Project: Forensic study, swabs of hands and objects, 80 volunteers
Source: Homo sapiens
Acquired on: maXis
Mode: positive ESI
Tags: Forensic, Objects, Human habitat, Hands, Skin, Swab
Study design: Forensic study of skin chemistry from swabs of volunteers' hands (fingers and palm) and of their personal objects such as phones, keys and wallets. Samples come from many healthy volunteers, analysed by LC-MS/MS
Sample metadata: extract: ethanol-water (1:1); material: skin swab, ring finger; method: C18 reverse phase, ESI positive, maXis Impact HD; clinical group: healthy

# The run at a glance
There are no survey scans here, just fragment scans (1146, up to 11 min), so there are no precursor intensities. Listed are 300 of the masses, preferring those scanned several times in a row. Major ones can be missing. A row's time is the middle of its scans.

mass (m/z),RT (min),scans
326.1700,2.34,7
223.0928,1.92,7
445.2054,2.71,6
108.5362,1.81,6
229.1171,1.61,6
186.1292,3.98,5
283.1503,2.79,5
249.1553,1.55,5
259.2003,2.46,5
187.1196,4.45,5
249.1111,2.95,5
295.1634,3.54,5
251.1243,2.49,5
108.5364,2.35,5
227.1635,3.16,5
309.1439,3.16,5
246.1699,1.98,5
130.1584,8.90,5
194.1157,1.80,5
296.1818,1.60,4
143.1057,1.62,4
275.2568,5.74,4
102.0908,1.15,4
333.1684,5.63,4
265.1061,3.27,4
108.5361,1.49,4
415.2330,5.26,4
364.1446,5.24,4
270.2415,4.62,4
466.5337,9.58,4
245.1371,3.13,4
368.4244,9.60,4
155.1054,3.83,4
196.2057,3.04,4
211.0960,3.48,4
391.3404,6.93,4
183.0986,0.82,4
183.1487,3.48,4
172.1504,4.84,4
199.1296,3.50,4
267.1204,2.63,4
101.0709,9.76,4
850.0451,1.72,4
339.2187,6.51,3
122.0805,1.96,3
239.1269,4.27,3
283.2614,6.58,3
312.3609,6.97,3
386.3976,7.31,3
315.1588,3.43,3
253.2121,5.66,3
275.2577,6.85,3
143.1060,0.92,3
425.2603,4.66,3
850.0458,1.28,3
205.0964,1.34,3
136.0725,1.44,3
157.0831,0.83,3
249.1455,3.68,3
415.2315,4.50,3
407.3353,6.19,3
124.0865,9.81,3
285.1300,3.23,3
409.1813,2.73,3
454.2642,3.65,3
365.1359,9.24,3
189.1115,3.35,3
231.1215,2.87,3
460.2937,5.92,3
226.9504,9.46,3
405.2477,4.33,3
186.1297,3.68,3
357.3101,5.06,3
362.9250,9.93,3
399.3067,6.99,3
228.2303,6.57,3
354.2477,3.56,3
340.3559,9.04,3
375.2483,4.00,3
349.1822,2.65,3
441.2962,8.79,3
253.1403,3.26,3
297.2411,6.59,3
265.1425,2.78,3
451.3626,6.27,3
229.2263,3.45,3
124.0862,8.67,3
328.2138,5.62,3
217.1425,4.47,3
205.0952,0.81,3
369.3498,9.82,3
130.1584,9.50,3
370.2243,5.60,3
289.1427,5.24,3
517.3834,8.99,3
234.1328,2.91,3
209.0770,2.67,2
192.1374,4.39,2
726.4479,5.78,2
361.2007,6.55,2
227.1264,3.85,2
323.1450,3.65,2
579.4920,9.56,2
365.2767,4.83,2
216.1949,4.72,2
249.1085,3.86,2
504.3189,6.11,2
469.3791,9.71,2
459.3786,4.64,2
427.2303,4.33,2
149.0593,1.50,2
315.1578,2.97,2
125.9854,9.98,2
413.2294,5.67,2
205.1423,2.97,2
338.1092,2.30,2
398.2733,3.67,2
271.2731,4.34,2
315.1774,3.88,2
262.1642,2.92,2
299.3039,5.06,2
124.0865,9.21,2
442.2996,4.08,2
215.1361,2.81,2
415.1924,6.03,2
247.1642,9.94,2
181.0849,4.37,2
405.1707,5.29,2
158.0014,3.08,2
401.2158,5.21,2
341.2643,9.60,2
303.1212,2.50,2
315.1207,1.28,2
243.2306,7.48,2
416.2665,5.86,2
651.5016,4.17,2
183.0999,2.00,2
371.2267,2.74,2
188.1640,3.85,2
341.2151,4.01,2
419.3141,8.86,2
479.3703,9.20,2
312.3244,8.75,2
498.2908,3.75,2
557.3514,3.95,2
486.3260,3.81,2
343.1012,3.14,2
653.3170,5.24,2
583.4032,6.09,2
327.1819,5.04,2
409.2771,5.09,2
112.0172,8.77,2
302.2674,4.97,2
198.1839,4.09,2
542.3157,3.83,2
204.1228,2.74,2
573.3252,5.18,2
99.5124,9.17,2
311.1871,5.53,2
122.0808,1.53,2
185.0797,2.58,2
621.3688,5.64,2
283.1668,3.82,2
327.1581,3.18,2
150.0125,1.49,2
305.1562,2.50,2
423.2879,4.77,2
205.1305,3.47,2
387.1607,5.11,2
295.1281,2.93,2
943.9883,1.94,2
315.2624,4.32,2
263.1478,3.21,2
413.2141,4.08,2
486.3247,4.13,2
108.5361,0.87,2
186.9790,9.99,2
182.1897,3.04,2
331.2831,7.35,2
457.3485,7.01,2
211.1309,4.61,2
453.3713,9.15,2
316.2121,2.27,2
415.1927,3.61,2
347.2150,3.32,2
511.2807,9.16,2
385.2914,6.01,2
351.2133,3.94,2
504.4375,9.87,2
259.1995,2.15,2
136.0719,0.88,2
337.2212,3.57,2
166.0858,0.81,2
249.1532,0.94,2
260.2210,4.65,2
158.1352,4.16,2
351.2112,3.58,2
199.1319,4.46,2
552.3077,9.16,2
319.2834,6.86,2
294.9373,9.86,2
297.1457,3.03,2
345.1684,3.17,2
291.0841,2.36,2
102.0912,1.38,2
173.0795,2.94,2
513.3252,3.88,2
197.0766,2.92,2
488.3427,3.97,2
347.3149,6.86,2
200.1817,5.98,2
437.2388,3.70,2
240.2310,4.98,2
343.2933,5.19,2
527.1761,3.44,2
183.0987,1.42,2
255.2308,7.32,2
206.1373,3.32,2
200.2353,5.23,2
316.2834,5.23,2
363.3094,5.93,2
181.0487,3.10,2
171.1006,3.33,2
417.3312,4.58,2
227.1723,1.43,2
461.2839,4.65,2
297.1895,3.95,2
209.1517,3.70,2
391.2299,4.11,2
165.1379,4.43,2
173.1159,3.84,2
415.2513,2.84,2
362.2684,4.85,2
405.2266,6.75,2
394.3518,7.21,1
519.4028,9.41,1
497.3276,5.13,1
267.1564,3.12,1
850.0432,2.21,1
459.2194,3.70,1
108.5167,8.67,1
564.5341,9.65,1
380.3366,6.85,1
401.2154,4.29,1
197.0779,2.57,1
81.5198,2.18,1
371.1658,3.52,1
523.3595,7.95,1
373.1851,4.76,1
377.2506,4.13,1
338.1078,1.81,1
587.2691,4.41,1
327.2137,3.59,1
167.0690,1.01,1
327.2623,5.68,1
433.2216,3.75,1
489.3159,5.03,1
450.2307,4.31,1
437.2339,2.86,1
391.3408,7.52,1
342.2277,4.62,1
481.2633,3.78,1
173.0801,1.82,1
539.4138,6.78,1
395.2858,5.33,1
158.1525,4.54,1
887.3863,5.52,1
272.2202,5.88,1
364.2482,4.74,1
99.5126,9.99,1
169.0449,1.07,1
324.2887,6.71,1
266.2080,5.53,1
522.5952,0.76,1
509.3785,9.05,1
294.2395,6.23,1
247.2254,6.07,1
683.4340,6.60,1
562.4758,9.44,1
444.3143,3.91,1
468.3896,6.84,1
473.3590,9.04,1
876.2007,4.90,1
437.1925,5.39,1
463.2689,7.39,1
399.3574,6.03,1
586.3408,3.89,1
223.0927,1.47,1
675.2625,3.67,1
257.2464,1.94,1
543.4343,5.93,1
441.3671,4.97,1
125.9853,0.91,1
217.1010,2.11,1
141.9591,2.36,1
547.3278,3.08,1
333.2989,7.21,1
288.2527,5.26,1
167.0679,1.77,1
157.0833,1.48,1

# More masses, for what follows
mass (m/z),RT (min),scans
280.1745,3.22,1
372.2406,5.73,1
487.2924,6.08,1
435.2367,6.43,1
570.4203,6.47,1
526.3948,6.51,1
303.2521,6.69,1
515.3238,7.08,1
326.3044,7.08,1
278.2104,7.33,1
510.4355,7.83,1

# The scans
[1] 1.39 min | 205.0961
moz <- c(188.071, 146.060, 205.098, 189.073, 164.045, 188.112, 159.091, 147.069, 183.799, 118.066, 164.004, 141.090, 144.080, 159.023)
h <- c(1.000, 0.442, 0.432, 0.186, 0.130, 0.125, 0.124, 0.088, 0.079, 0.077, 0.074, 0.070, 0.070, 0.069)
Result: [M+H]+ of C11H12N2O2, probably Tryptophan, NC(Cc1c[nH]c2ccccc12)C(=O)O. This scan alone may not settle the call. Estimated probability 0.87.
Candidates for C11H12N2O2 [M+H]+, with the chance of each:
  Tryptophan, NC(Cc1c[nH]c2ccccc12)C(=O)O, p=87%
  something else, p=13%
Annotated peaks:
  m/z 144.080 C10H10N+ (loss of CH3NO2)
  m/z 146.060 C9H8NO+ (loss of C2H5NO)
  m/z 159.091 C10H11N2+ tryptophan immonium
  m/z 188.071 C11H10NO2+ (loss of NH3)
  m/z 205.098 C11H13N2O2+ (precursor)

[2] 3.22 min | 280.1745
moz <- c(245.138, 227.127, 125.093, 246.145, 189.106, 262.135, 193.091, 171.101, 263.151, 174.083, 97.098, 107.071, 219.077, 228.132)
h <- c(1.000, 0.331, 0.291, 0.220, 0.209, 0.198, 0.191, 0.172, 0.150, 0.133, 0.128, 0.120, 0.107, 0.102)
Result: Tentatively the lipid MG 9:1;O2 (C12H22O6, [M+NH4]+).

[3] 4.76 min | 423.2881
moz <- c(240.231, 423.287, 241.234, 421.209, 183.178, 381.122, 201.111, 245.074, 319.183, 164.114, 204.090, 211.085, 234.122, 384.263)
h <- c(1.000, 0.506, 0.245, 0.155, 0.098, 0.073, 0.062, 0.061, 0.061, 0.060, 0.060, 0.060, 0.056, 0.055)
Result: [M+H]+ of C20H42N2O5S; probably CCCCCCCCCCCC(=O)NCCC[N+](C)(C)CC(O)CS(=O)(=O)[O-] or a near isomer. Estimated probability 0.71.
Annotated peaks:
  m/z 201.111 C10H17O4+
  m/z 240.231 C15H30NO+ (loss of C5H13NO4S)
  m/z 423.287 C20H43N2O5S+ (precursor)

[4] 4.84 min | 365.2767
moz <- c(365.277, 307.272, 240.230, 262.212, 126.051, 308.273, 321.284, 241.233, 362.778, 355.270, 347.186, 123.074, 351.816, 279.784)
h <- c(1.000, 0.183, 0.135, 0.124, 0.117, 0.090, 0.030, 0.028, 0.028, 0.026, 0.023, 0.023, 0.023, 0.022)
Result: [M+Na]+ of C19H38N2O3; probably Lauramidopropyl betaine, CCCCCCCCCCCC(=O)NCCC[N+](C)(C)CC(=O)[O-] or a near isomer. Estimated probability 0.77.
Annotated peaks:
  m/z 126.051 C4H9NNaO2+
  m/z 240.230 C15H30NO+ (loss of C4H8NNaO2)
  m/z 262.212 C15H29NNaO+ (loss of C4H9NO2)
  m/z 365.277 C19H38N2NaO3+ (precursor)

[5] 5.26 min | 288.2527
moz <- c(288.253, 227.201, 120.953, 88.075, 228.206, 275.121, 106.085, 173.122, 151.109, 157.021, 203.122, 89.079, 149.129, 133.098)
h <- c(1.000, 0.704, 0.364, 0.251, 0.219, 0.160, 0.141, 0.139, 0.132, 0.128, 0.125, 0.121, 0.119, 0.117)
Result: Tentatively Lauryl diethanolamide, CCCCCCCCCCCC(=O)N(CCO)CCO or a related isomer (C16H33NO3, [M+H]+).

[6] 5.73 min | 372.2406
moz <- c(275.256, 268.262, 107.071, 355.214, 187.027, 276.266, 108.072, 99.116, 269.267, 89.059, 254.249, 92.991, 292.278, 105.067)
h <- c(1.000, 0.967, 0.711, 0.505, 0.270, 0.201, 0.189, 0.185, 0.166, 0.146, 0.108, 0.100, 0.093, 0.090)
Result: Tentatively 2-(2-dodecoxyethoxy)ethyl hydrogen sulfate, CCCCCCCCCCCCOCCOCCOS(=O)(=O)O or a related isomer (C16H34O6S, [M+NH4]+). Estimated probability 0.58.
Annotated peaks:
  m/z 89.059 C4H9O2+
  m/z 99.116 C7H15+
  m/z 107.071 C4H11O3+
  m/z 187.027 C4H11O6S+ (loss of C12H27N)
  m/z 275.256 C16H35O3+ (loss of H3NO3S)
  m/z 355.214 C16H35O6S+ (loss of NH3)

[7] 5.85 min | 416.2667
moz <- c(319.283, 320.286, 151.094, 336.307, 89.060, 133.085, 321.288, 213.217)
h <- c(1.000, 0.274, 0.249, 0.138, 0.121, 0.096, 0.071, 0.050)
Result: Tentatively 2-[2-(2-dodecoxyethoxy)ethoxy]ethyl hydrogen sulfate, CCCCCCCCCCCCOCCOCCOCCOS(=O)(=O)O or a related isomer (C18H38O7S, [M+NH4]+). Estimated probability 0.61.
Annotated peaks:
  m/z 89.060 C4H9O2+
  m/z 133.085 C6H13O3+
  m/z 319.283 C18H39O4+ (loss of H3NO3S)

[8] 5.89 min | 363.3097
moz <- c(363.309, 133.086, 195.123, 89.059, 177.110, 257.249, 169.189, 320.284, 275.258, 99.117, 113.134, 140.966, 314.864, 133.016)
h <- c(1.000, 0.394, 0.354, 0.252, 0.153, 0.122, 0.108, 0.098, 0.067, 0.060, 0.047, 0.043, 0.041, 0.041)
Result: [M+H]+ of C20H42O5; probably 3,6,9,12-Tetraoxatetracosan-1-ol, CCCCCCCCCCCCOCCOCCOCCOCCO or a near isomer. Estimated probability 0.72.
Candidates for C20H42O5 [M+H]+, with the chance of each:
  3,6,9,12-Tetraoxatetracosan-1-ol, CCCCCCCCCCCCOCCOCCOCCOCCO, p=31%
  2-[2-[2-[2-(4-methylundecoxy)ethoxy]ethoxy]ethoxy]ethanol, CCCCCCCC(C)CCCOCCOCCOCCOCCO, p=4%
  2-[2-[2-[2-(3-ethyldecoxy)ethoxy]ethoxy]ethoxy]ethanol, CCCCCCCC(CC)CCOCCOCCOCCOCCO, p=3%
  something else, p=62%
Annotated peaks:
  m/z 99.117 C7H15+
  m/z 195.123 C8H19O5+ (loss of C12H24)
  m/z 275.258 C16H35O3+ (loss of C4H8O2)
  m/z 363.309 C20H43O5+ (precursor)

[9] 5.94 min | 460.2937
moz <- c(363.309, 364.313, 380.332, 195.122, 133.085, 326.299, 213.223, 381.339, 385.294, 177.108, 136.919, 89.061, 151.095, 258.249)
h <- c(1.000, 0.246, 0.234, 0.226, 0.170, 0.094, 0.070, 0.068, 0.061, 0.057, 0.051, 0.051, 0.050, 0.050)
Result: Tentatively CCCCCCCCCCCCOCCOCCOCCOCCOS(=O)(=O)O or a related isomer (C20H42O8S, [M+NH4]+). Estimated probability 0.61.
Annotated peaks:
  m/z 89.061 C4H9O2+
  m/z 133.085 C6H13O3+
  m/z 151.095 C6H15O4+
  m/z 195.122 C8H19O5+
  m/z 363.309 C20H43O5+ (loss of H3NO3S)

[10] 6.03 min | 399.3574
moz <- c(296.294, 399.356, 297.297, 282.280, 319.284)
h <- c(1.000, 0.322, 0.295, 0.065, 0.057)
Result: [M+H]+ of C23H46N2O3; probably pendecamaine, CCCCCCCCCCCCCCCC(=O)NCCC[N+](C)(C)CC(=O)[O-] or a near isomer. Estimated probability 0.77. Class: Carboxylic acids and derivatives.
Annotated peaks:
  m/z 282.280 C18H36NO+ (loss of C5H11NO2)
  m/z 296.294 C19H38NO+ (loss of C4H9NO2)
  m/z 399.356 C23H47N2O3+ (precursor)

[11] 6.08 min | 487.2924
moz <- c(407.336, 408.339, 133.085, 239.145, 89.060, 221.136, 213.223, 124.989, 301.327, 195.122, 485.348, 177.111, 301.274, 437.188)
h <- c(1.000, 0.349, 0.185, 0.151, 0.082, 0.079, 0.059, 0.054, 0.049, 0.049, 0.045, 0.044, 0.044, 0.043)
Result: [M+H]+ of C22H46O9S; probably C12-alkyl-5-ethoxy-sulfate, CCCCCCCCCCCCOCCOCCOCCOCCOCCOS(=O)(=O)O or a near isomer. Estimated probability 0.72. Class: Organic sulfuric acids and derivatives.
Annotated peaks:
  m/z 89.060 C4H9O2+
  m/z 133.085 C6H13O3+
  m/z 177.111 C8H17O4+
  m/z 195.122 C8H19O5+
  m/z 221.136 C14H21S+
  m/z 239.145 C14H23OS+
  m/z 301.274 C18H37O3+ (loss of C4H10O6S)
  m/z 407.336 C22H47O6+ (loss of SO3)

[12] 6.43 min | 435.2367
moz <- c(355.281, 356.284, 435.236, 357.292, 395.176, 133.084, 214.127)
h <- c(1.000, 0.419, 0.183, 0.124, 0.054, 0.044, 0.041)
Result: Tentatively 2-[2-(2-tridecoxyethoxy)ethoxy]ethyl hydrogen sulfate, CCCCCCCCCCCCCOCCOCCOCCOS(=O)(=O)O or a related isomer (C19H40O7S, [M+Na]+). Estimated probability 0.69.
Annotated peaks:
  m/z 355.281 C19H40NaO4+ (loss of SO3)
  m/z 435.236 C19H40NaO7S+ (precursor)

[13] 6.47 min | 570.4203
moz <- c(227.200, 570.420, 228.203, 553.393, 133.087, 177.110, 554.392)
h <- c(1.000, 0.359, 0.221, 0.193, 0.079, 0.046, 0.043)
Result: [M+NH4]+ of C28H56O10; probably CCCCCCCCCCCC(=O)OCCOCCOCCOCCOCCOCCOCCOCCO or a near isomer. Estimated probability 0.74.
Annotated peaks:
  m/z 177.110 C8H17O4+
  m/z 227.200 C14H27O2+
  m/z 553.393 C28H57O10+ (loss of NH3)
  m/z 554.392 C27H56NO10+ (loss of CH4)
  m/z 570.420 C28H60NO10+ (precursor)

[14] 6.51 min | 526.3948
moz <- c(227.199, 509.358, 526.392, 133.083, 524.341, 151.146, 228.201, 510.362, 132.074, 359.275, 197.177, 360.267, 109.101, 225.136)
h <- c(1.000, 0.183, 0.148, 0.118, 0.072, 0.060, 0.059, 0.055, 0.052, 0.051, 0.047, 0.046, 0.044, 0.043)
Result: Tentatively CCCCCCCCCCCC(=O)OCCOCCOCCOCCOCCOCCOCCO or a related isomer (C26H52O9, [M+NH4]+). This scan alone may not settle the call. Estimated probability 0.63.
Annotated peaks:
  m/z 109.101 C8H13+
  m/z 227.199 C14H27O2+
  m/z 526.392 C26H56NO9+ (precursor)

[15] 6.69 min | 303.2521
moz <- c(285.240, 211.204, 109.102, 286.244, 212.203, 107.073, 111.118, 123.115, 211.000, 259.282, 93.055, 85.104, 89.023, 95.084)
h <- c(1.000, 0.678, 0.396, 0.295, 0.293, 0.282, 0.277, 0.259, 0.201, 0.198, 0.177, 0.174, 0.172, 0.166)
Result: Tentatively the lipid MG 14:0 (C17H34O4, [M+H]+).

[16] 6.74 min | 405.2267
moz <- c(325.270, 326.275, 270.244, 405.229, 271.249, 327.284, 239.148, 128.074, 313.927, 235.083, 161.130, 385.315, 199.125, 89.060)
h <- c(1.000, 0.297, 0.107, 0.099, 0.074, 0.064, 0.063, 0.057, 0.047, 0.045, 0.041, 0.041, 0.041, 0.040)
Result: [M+Na]+ of C18H38O6S; probably 2-(2-tetradecoxyethoxy)ethyl hydrogen sulfate, CCCCCCCCCCCCCCOCCOCCOS(=O)(=O)O or a near isomer. Estimated probability 0.70. Class: Organic sulfuric acids and derivatives. This ion alone may not settle the call.
Annotated peaks:
  m/z 89.060 C4H9O2+
  m/z 239.148 C10H23O6+ (loss of C8H15NaS)
  m/z 325.270 C18H38NaO3+ (loss of SO3)
  m/z 405.229 C18H38NaO6S+ (precursor)

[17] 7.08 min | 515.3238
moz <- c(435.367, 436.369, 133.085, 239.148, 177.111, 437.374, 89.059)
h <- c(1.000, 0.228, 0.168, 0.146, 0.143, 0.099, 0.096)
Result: Tentatively CCCCCCCCCCCCCCOCCOCCOCCOCCOCCOS(=O)(=O)O or a related isomer (C24H50O9S, [M+H]+). Estimated probability 0.60.
Annotated peaks:
  m/z 89.059 C4H9O2+
  m/z 133.085 C6H13O3+
  m/z 177.111 C8H17O4+
  m/z 239.148 C10H23O6+
  m/z 435.367 C24H51O6+ (loss of SO3)

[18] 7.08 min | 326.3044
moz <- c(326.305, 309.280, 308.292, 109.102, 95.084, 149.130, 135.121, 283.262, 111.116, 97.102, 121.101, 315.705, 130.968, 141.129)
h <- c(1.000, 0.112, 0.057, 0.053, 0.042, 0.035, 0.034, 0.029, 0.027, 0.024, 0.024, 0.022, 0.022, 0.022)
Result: Tentatively the lipid NAE 18:1 (C20H39NO2, [M+H]+).

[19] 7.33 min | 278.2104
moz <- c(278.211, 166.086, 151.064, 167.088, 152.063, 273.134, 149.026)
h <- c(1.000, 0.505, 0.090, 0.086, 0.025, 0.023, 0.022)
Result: Tentatively 2-Ethylhexyl 4-(dimethylamino)benzoate, CCCCC(CC)COC(=O)c1ccc(N(C)C)cc1 (C17H27NO2, [M+H]+). This scan alone may not settle the call. Estimated probability 0.51.
Candidates for C17H27NO2 [M+H]+, with the chance of each:
  2-Ethylhexyl 4-(dimethylamino)benzoate, CCCCC(CC)COC(=O)c1ccc(N(C)C)cc1, p=51%
  Terbucarb, CNC(=O)Oc1c(C(C)(C)C)cc(C)cc1C(C)(C)C, p=21%
  octyl 4-(dimethylamino)benzoate, CCCCCCCCOC(=O)c1ccc(N(C)C)cc1, p=4%
  something else, p=24%
Annotated peaks:
  m/z 166.086 C9H12NO2+ (loss of C8H16)
  m/z 278.211 C17H28NO2+ (precursor)

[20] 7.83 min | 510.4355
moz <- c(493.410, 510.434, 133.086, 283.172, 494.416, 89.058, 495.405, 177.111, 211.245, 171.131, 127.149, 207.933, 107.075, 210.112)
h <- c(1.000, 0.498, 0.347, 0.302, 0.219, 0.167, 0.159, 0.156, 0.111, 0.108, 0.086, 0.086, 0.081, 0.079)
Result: Tentatively CCCCCCCCCCCCCCCOCCOCCOCCOCCOCCOCCO or a related isomer (C27H56O7, [M+NH4]+). Estimated probability 0.56. Class: Organooxygen compounds. This scan alone may not settle the call.
Annotated peaks:
  m/z 283.172 C12H27O7+
  m/z 493.410 C27H57O7+ (loss of NH3)
  m/z 510.434 C27H60NO7+ (precursor)

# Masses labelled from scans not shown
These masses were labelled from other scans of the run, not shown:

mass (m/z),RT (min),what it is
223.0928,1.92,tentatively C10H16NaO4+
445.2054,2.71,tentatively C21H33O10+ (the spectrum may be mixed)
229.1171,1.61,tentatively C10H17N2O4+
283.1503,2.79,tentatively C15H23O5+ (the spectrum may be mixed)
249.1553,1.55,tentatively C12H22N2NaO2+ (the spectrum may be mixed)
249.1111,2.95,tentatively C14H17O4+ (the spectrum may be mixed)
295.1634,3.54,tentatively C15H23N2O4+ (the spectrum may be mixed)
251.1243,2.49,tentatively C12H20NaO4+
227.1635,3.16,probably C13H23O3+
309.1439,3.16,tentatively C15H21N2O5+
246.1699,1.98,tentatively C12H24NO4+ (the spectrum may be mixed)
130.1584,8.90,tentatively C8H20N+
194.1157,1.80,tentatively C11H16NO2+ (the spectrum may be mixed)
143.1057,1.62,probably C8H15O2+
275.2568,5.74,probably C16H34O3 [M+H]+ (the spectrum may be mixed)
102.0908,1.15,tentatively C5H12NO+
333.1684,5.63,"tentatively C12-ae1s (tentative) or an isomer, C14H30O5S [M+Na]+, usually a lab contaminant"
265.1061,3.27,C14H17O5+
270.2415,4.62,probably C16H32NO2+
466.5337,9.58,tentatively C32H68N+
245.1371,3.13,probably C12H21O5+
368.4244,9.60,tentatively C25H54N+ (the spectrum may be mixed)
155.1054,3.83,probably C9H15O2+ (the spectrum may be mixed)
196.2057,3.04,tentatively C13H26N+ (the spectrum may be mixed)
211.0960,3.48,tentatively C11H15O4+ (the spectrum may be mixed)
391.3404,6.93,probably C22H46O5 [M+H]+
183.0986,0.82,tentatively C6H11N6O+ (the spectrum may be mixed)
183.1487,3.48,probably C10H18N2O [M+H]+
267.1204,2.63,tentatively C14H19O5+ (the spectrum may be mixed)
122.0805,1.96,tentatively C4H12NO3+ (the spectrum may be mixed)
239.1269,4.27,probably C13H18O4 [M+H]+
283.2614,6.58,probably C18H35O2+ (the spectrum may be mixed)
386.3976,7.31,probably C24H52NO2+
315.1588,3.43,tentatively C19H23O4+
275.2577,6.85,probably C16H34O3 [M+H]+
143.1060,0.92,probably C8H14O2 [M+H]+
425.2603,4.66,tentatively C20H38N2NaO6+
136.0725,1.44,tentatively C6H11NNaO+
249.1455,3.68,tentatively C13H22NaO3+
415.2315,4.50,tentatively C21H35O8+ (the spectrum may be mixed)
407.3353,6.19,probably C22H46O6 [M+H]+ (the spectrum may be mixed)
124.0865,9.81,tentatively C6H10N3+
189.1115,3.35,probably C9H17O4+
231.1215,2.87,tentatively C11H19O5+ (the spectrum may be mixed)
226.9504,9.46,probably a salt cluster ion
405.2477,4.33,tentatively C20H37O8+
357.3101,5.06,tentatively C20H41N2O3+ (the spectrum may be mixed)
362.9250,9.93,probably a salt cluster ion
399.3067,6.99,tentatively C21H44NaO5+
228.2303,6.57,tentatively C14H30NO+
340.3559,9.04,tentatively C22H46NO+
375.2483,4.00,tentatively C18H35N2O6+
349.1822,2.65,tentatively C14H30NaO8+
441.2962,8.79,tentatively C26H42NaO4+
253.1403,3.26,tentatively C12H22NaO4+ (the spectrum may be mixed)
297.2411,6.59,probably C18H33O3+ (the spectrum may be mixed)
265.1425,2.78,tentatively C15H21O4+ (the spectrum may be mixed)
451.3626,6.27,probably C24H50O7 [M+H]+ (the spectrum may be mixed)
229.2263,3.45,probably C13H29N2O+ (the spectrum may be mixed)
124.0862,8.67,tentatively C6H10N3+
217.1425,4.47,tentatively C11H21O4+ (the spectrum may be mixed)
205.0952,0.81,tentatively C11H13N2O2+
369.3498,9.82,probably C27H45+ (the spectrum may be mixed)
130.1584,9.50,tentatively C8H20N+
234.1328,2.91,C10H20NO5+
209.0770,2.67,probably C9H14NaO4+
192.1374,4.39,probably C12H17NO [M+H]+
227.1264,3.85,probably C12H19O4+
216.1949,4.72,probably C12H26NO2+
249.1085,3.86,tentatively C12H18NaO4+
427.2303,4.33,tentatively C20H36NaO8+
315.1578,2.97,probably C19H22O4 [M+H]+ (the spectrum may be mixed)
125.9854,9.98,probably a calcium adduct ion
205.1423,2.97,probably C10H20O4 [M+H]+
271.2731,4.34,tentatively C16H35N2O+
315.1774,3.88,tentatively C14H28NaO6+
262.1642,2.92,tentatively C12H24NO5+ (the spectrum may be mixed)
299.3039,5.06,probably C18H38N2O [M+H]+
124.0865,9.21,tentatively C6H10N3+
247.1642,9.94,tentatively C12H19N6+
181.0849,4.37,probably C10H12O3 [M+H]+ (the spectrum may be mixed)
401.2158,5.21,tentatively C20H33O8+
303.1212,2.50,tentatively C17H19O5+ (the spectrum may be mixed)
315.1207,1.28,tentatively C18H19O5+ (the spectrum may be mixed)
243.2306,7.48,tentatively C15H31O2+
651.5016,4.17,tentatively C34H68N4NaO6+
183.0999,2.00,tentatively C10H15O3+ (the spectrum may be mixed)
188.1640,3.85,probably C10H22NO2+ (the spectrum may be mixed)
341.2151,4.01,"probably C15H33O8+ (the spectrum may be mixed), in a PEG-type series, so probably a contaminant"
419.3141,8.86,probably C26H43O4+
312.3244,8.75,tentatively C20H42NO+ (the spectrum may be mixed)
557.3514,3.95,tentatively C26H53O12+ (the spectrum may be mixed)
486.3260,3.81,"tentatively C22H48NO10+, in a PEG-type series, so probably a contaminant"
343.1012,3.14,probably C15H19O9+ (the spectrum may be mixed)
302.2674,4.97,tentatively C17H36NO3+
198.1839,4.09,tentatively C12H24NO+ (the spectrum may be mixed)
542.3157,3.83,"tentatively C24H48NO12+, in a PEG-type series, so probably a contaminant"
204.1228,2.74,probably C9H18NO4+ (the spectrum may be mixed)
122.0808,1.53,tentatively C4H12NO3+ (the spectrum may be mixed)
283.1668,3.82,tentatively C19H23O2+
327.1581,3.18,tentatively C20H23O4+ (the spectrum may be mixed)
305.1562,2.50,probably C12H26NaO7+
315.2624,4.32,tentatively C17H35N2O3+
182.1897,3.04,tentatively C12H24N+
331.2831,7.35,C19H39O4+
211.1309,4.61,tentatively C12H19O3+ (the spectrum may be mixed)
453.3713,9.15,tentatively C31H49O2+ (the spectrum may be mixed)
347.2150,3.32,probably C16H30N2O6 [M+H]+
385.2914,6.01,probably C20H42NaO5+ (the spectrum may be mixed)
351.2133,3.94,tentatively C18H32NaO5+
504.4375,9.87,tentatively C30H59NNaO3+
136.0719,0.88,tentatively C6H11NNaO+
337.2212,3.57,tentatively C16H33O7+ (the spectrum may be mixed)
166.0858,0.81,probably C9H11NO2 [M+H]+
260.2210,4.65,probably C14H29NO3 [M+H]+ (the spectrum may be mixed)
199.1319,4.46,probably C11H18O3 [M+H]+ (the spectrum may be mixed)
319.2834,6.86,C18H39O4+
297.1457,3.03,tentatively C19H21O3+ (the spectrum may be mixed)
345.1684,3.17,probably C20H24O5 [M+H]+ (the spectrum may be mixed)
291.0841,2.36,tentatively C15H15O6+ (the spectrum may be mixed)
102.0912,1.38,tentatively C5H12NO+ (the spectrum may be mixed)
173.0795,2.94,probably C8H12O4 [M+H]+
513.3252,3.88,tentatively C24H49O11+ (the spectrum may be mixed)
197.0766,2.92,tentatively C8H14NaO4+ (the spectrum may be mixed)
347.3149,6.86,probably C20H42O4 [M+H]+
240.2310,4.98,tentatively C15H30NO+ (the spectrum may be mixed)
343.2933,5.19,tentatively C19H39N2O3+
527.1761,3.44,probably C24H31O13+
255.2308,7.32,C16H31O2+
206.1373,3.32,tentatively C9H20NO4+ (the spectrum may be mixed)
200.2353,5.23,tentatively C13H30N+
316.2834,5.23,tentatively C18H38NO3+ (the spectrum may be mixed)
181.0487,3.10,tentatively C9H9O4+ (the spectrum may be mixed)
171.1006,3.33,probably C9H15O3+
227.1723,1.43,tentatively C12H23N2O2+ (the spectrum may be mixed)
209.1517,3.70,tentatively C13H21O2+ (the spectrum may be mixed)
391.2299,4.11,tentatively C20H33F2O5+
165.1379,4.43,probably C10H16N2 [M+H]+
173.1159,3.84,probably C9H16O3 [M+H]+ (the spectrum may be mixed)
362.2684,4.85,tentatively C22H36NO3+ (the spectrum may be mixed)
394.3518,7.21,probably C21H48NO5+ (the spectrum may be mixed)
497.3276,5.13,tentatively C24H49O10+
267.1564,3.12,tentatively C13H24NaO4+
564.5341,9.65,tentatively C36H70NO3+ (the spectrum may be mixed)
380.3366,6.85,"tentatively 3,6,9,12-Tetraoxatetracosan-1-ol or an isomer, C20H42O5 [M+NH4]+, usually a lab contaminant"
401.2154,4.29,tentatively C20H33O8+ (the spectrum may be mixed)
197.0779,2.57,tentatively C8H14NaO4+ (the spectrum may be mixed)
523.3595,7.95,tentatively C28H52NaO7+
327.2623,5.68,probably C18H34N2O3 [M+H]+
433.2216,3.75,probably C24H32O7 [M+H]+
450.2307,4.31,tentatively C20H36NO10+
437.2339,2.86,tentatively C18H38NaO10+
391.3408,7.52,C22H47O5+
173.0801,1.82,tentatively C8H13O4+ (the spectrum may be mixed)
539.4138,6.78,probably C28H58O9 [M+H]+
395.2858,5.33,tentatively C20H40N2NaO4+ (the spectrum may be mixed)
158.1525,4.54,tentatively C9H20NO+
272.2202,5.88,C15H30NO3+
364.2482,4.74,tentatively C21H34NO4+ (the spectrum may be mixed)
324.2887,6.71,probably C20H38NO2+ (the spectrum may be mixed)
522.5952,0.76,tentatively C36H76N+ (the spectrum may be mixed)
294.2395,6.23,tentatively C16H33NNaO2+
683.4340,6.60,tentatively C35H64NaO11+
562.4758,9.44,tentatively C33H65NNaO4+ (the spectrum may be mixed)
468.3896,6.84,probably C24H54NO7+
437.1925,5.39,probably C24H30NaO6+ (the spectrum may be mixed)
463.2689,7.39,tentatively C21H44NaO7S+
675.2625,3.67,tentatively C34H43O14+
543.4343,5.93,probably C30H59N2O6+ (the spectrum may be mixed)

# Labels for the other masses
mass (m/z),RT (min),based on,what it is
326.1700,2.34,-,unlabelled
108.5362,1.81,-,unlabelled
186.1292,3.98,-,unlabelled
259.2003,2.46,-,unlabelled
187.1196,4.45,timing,probably [M+Na]+ of the molecule that gives 165.1379 (C10H16N2)
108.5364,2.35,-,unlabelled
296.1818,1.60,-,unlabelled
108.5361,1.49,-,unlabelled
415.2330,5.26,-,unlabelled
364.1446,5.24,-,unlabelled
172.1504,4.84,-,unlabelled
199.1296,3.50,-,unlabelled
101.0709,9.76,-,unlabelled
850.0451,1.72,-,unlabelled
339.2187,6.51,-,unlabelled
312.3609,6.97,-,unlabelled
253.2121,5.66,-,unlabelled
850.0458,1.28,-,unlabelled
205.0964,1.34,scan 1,"likely Tryptophan, C11H12N2O2 [M+H]+"
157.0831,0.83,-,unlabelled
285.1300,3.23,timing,probably [M+Na]+ of the molecule that gives 280.1745 (tentatively MG 9:1;O2)
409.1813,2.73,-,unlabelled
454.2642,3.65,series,"probably a PEG-type polymer or detergent, in a series 44.026 Da apart in neutral mass"
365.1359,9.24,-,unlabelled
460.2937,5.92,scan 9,"tentatively CCCCCCCCCCCCOCCOCCOCCOCCOS(=O)(=O)O or an isomer, C20H42O8S [M+NH4]+, usually a lab contaminant"
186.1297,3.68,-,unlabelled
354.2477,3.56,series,"probably a PEG-type polymer or detergent, in a series 44.026 Da apart in neutral mass"
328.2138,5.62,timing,"probably [M+NH4]+ of the molecule that gives 333.1684 (tentatively C12-ae1s (tentative) or an isomer), usually a lab contaminant"
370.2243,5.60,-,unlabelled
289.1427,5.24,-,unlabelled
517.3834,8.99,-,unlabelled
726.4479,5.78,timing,"probably [2M+NH4]+ of the molecule that gives 372.2406 (tentatively 2-(2-dodecoxyethoxy)ethyl hydrogen sulfate or an isomer), usually a lab contaminant"
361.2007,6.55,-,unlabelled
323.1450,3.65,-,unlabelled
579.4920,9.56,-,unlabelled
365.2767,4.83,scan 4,"likely Lauramidopropyl betaine or an isomer, C19H38N2O3 [M+Na]+, usually a lab contaminant"
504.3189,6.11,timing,"probably [M+NH4]+ of the molecule that gives 487.2924 (likely C12-alkyl-5-ethoxy-sulfate or an isomer), usually a lab contaminant"
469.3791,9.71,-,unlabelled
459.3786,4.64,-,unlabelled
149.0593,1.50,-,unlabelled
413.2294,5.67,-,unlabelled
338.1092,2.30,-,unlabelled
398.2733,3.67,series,"probably a PEG-type polymer or detergent, in a series 44.026 Da apart in neutral mass"
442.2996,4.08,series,"probably a PEG-type polymer or detergent, in a series 44.026 Da apart in neutral mass"
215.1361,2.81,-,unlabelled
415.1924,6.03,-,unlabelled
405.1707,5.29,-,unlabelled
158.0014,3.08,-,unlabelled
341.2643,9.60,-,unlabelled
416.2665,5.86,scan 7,"tentatively 2-[2-(2-dodecoxyethoxy)ethoxy]ethyl hydrogen sulfate or an isomer, C18H38O7S [M+NH4]+, usually a lab contaminant"
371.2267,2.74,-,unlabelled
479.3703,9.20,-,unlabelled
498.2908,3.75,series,"probably a PEG-type polymer or detergent, in a series 44.026 Da apart in neutral mass"
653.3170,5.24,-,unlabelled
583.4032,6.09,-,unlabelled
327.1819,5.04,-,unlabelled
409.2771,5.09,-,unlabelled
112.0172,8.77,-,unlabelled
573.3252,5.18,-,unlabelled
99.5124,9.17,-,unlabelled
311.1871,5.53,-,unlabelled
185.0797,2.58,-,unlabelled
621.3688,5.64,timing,"probably [2M+H]+ of the molecule that gives 333.1684 (tentatively C12-ae1s (tentative) or an isomer), usually a lab contaminant"
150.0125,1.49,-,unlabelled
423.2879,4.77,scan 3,"likely CCCCCCCCCCCC(=O)NCCC[N+](C)(C)CC(O)CS(=O)(=O)[O-] or an isomer, C20H42N2O5S [M+H]+, usually a lab contaminant"
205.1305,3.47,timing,probably [M+Na]+ of the molecule that gives 183.1487 (C10H18N2O)
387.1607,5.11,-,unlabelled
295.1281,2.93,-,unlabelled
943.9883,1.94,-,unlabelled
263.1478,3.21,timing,probably [M+H]+ of the molecule that gives 280.1745 (tentatively MG 9:1;O2)
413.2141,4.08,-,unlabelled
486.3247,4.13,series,"probably a PEG-type polymer or detergent, in a series 44.026 Da apart in neutral mass"
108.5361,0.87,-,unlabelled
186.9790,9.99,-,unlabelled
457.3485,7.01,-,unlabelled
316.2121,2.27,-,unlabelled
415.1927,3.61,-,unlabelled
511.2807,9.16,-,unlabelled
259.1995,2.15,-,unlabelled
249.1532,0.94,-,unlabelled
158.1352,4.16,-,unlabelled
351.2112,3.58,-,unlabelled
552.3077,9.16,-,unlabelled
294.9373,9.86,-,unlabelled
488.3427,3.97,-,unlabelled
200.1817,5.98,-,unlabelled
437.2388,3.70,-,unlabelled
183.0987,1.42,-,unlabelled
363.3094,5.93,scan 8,"likely 3,6,9,12-Tetraoxatetracosan-1-ol or an isomer, C20H42O5 [M+H]+, usually a lab contaminant"
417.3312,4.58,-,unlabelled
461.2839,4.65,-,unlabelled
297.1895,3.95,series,"probably a PEG-type polymer or detergent, in a series 44.026 Da apart in neutral mass"
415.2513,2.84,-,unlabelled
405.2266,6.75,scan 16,"likely 2-(2-tetradecoxyethoxy)ethyl hydrogen sulfate or an isomer, C18H38O6S [M+Na]+, usually a lab contaminant"
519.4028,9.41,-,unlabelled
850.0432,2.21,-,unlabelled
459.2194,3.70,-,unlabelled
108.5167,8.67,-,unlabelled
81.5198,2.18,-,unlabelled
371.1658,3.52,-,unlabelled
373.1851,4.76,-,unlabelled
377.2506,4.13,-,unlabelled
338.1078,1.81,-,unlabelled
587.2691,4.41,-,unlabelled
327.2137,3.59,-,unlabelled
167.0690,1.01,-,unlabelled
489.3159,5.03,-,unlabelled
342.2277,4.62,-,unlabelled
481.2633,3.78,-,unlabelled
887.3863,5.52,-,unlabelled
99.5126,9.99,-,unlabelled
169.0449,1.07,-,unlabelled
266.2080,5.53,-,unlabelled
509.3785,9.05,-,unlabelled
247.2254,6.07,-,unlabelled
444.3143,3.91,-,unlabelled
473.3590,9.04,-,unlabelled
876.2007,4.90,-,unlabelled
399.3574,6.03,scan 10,"likely pendecamaine or an isomer, C23H46N2O3 [M+H]+, usually a lab contaminant"
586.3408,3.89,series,"probably a PEG-type polymer or detergent, in a series 44.026 Da apart in neutral mass"
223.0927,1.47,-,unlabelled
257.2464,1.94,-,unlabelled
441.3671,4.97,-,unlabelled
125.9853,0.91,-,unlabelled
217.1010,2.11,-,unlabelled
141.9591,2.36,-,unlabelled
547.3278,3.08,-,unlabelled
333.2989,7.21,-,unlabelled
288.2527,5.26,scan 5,"tentatively Lauryl diethanolamide or an isomer, C16H33NO3 [M+H]+, usually a lab contaminant"
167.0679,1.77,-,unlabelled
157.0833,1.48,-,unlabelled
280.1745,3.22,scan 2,"tentatively MG 9:1;O2, C12H22O6 [M+NH4]+"
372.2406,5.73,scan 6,"tentatively 2-(2-dodecoxyethoxy)ethyl hydrogen sulfate or an isomer, C16H34O6S [M+NH4]+, usually a lab contaminant"
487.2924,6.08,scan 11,"likely C12-alkyl-5-ethoxy-sulfate or an isomer, C22H46O9S [M+H]+, usually a lab contaminant"
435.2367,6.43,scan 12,"tentatively 2-[2-(2-tridecoxyethoxy)ethoxy]ethyl hydrogen sulfate or an isomer, C19H40O7S [M+Na]+, usually a lab contaminant"
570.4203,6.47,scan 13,"likely CCCCCCCCCCCC(=O)OCCOCCOCCOCCOCCOCCOCCOCCO or an isomer, C28H56O10 [M+NH4]+, usually a lab contaminant"
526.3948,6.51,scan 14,"tentatively CCCCCCCCCCCC(=O)OCCOCCOCCOCCOCCOCCOCCO or an isomer, C26H52O9 [M+NH4]+, usually a lab contaminant"
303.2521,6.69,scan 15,"tentatively MG 14:0, C17H34O4 [M+H]+"
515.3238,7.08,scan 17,"tentatively CCCCCCCCCCCCCCOCCOCCOCCOCCOCCOS(=O)(=O)O or an isomer, C24H50O9S [M+H]+, usually a lab contaminant"
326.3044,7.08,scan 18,"tentatively NAE 18:1, C20H39NO2 [M+H]+"
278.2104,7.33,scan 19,"tentatively 2-Ethylhexyl 4-(dimethylamino)benzoate, C17H27NO2 [M+H]+"
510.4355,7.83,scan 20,"tentatively CCCCCCCCCCCCCCCOCCOCCOCCOCCOCCOCCO or an isomer, C27H56O7 [M+NH4]+, usually a lab contaminant"

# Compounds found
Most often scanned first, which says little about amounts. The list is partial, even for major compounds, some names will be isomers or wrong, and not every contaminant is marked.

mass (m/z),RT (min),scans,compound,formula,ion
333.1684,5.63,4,"tentatively C12-ae1s (tentative) or an isomer, usually a lab contaminant",C14H30O5S,[M+Na]+
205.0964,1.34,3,likely Tryptophan,C11H12N2O2,[M+H]+
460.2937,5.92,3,"tentatively CCCCCCCCCCCCOCCOCCOCCOCCOS(=O)(=O)O or an isomer, usually a lab contaminant",C20H42O8S,[M+NH4]+
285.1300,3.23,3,tentatively MG 9:1;O2,C12H22O6,probably [M+Na]+
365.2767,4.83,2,"likely Lauramidopropyl betaine or an isomer, usually a lab contaminant",C19H38N2O3,[M+Na]+
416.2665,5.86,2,"tentatively 2-[2-(2-dodecoxyethoxy)ethoxy]ethyl hydrogen sulfate or an isomer, usually a lab contaminant",C18H38O7S,[M+NH4]+
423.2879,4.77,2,"likely CCCCCCCCCCCC(=O)NCCC[N+](C)(C)CC(O)CS(=O)(=O)[O-] or an isomer, usually a lab contaminant",C20H42N2O5S,[M+H]+
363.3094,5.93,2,"likely 3,6,9,12-Tetraoxatetracosan-1-ol or an isomer, usually a lab contaminant",C20H42O5,[M+H]+
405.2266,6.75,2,"likely 2-(2-tetradecoxyethoxy)ethyl hydrogen sulfate or an isomer, usually a lab contaminant",C18H38O6S,[M+Na]+
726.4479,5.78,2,"tentatively 2-(2-dodecoxyethoxy)ethyl hydrogen sulfate or an isomer, usually a lab contaminant",C16H34O6S,probably [2M+NH4]+
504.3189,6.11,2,"likely C12-alkyl-5-ethoxy-sulfate or an isomer, usually a lab contaminant",C22H46O9S,probably [M+NH4]+
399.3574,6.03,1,"likely pendecamaine or an isomer, usually a lab contaminant",C23H46N2O3,[M+H]+
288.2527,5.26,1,"tentatively Lauryl diethanolamide or an isomer, usually a lab contaminant",C16H33NO3,[M+H]+
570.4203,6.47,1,"likely CCCCCCCCCCCC(=O)OCCOCCOCCOCCOCCOCCOCCOCCO or an isomer, usually a lab contaminant",C28H56O10,[M+NH4]+
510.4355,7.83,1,"tentatively CCCCCCCCCCCCCCCOCCOCCOCCOCCOCCOCCO or an isomer, usually a lab contaminant",C27H56O7,[M+NH4]+
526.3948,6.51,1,"tentatively CCCCCCCCCCCC(=O)OCCOCCOCCOCCOCCOCCOCCO or an isomer, usually a lab contaminant",C26H52O9,[M+NH4]+
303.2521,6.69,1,tentatively MG 14:0,C17H34O4,[M+H]+
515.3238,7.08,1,"tentatively CCCCCCCCCCCCCCOCCOCCOCCOCCOCCOS(=O)(=O)O or an isomer, usually a lab contaminant",C24H50O9S,[M+H]+
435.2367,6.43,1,"tentatively 2-[2-(2-tridecoxyethoxy)ethoxy]ethyl hydrogen sulfate or an isomer, usually a lab contaminant",C19H40O7S,[M+Na]+
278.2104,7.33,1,tentatively 2-Ethylhexyl 4-(dimethylamino)benzoate,C17H27NO2,[M+H]+
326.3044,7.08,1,tentatively NAE 18:1,C20H39NO2,[M+H]+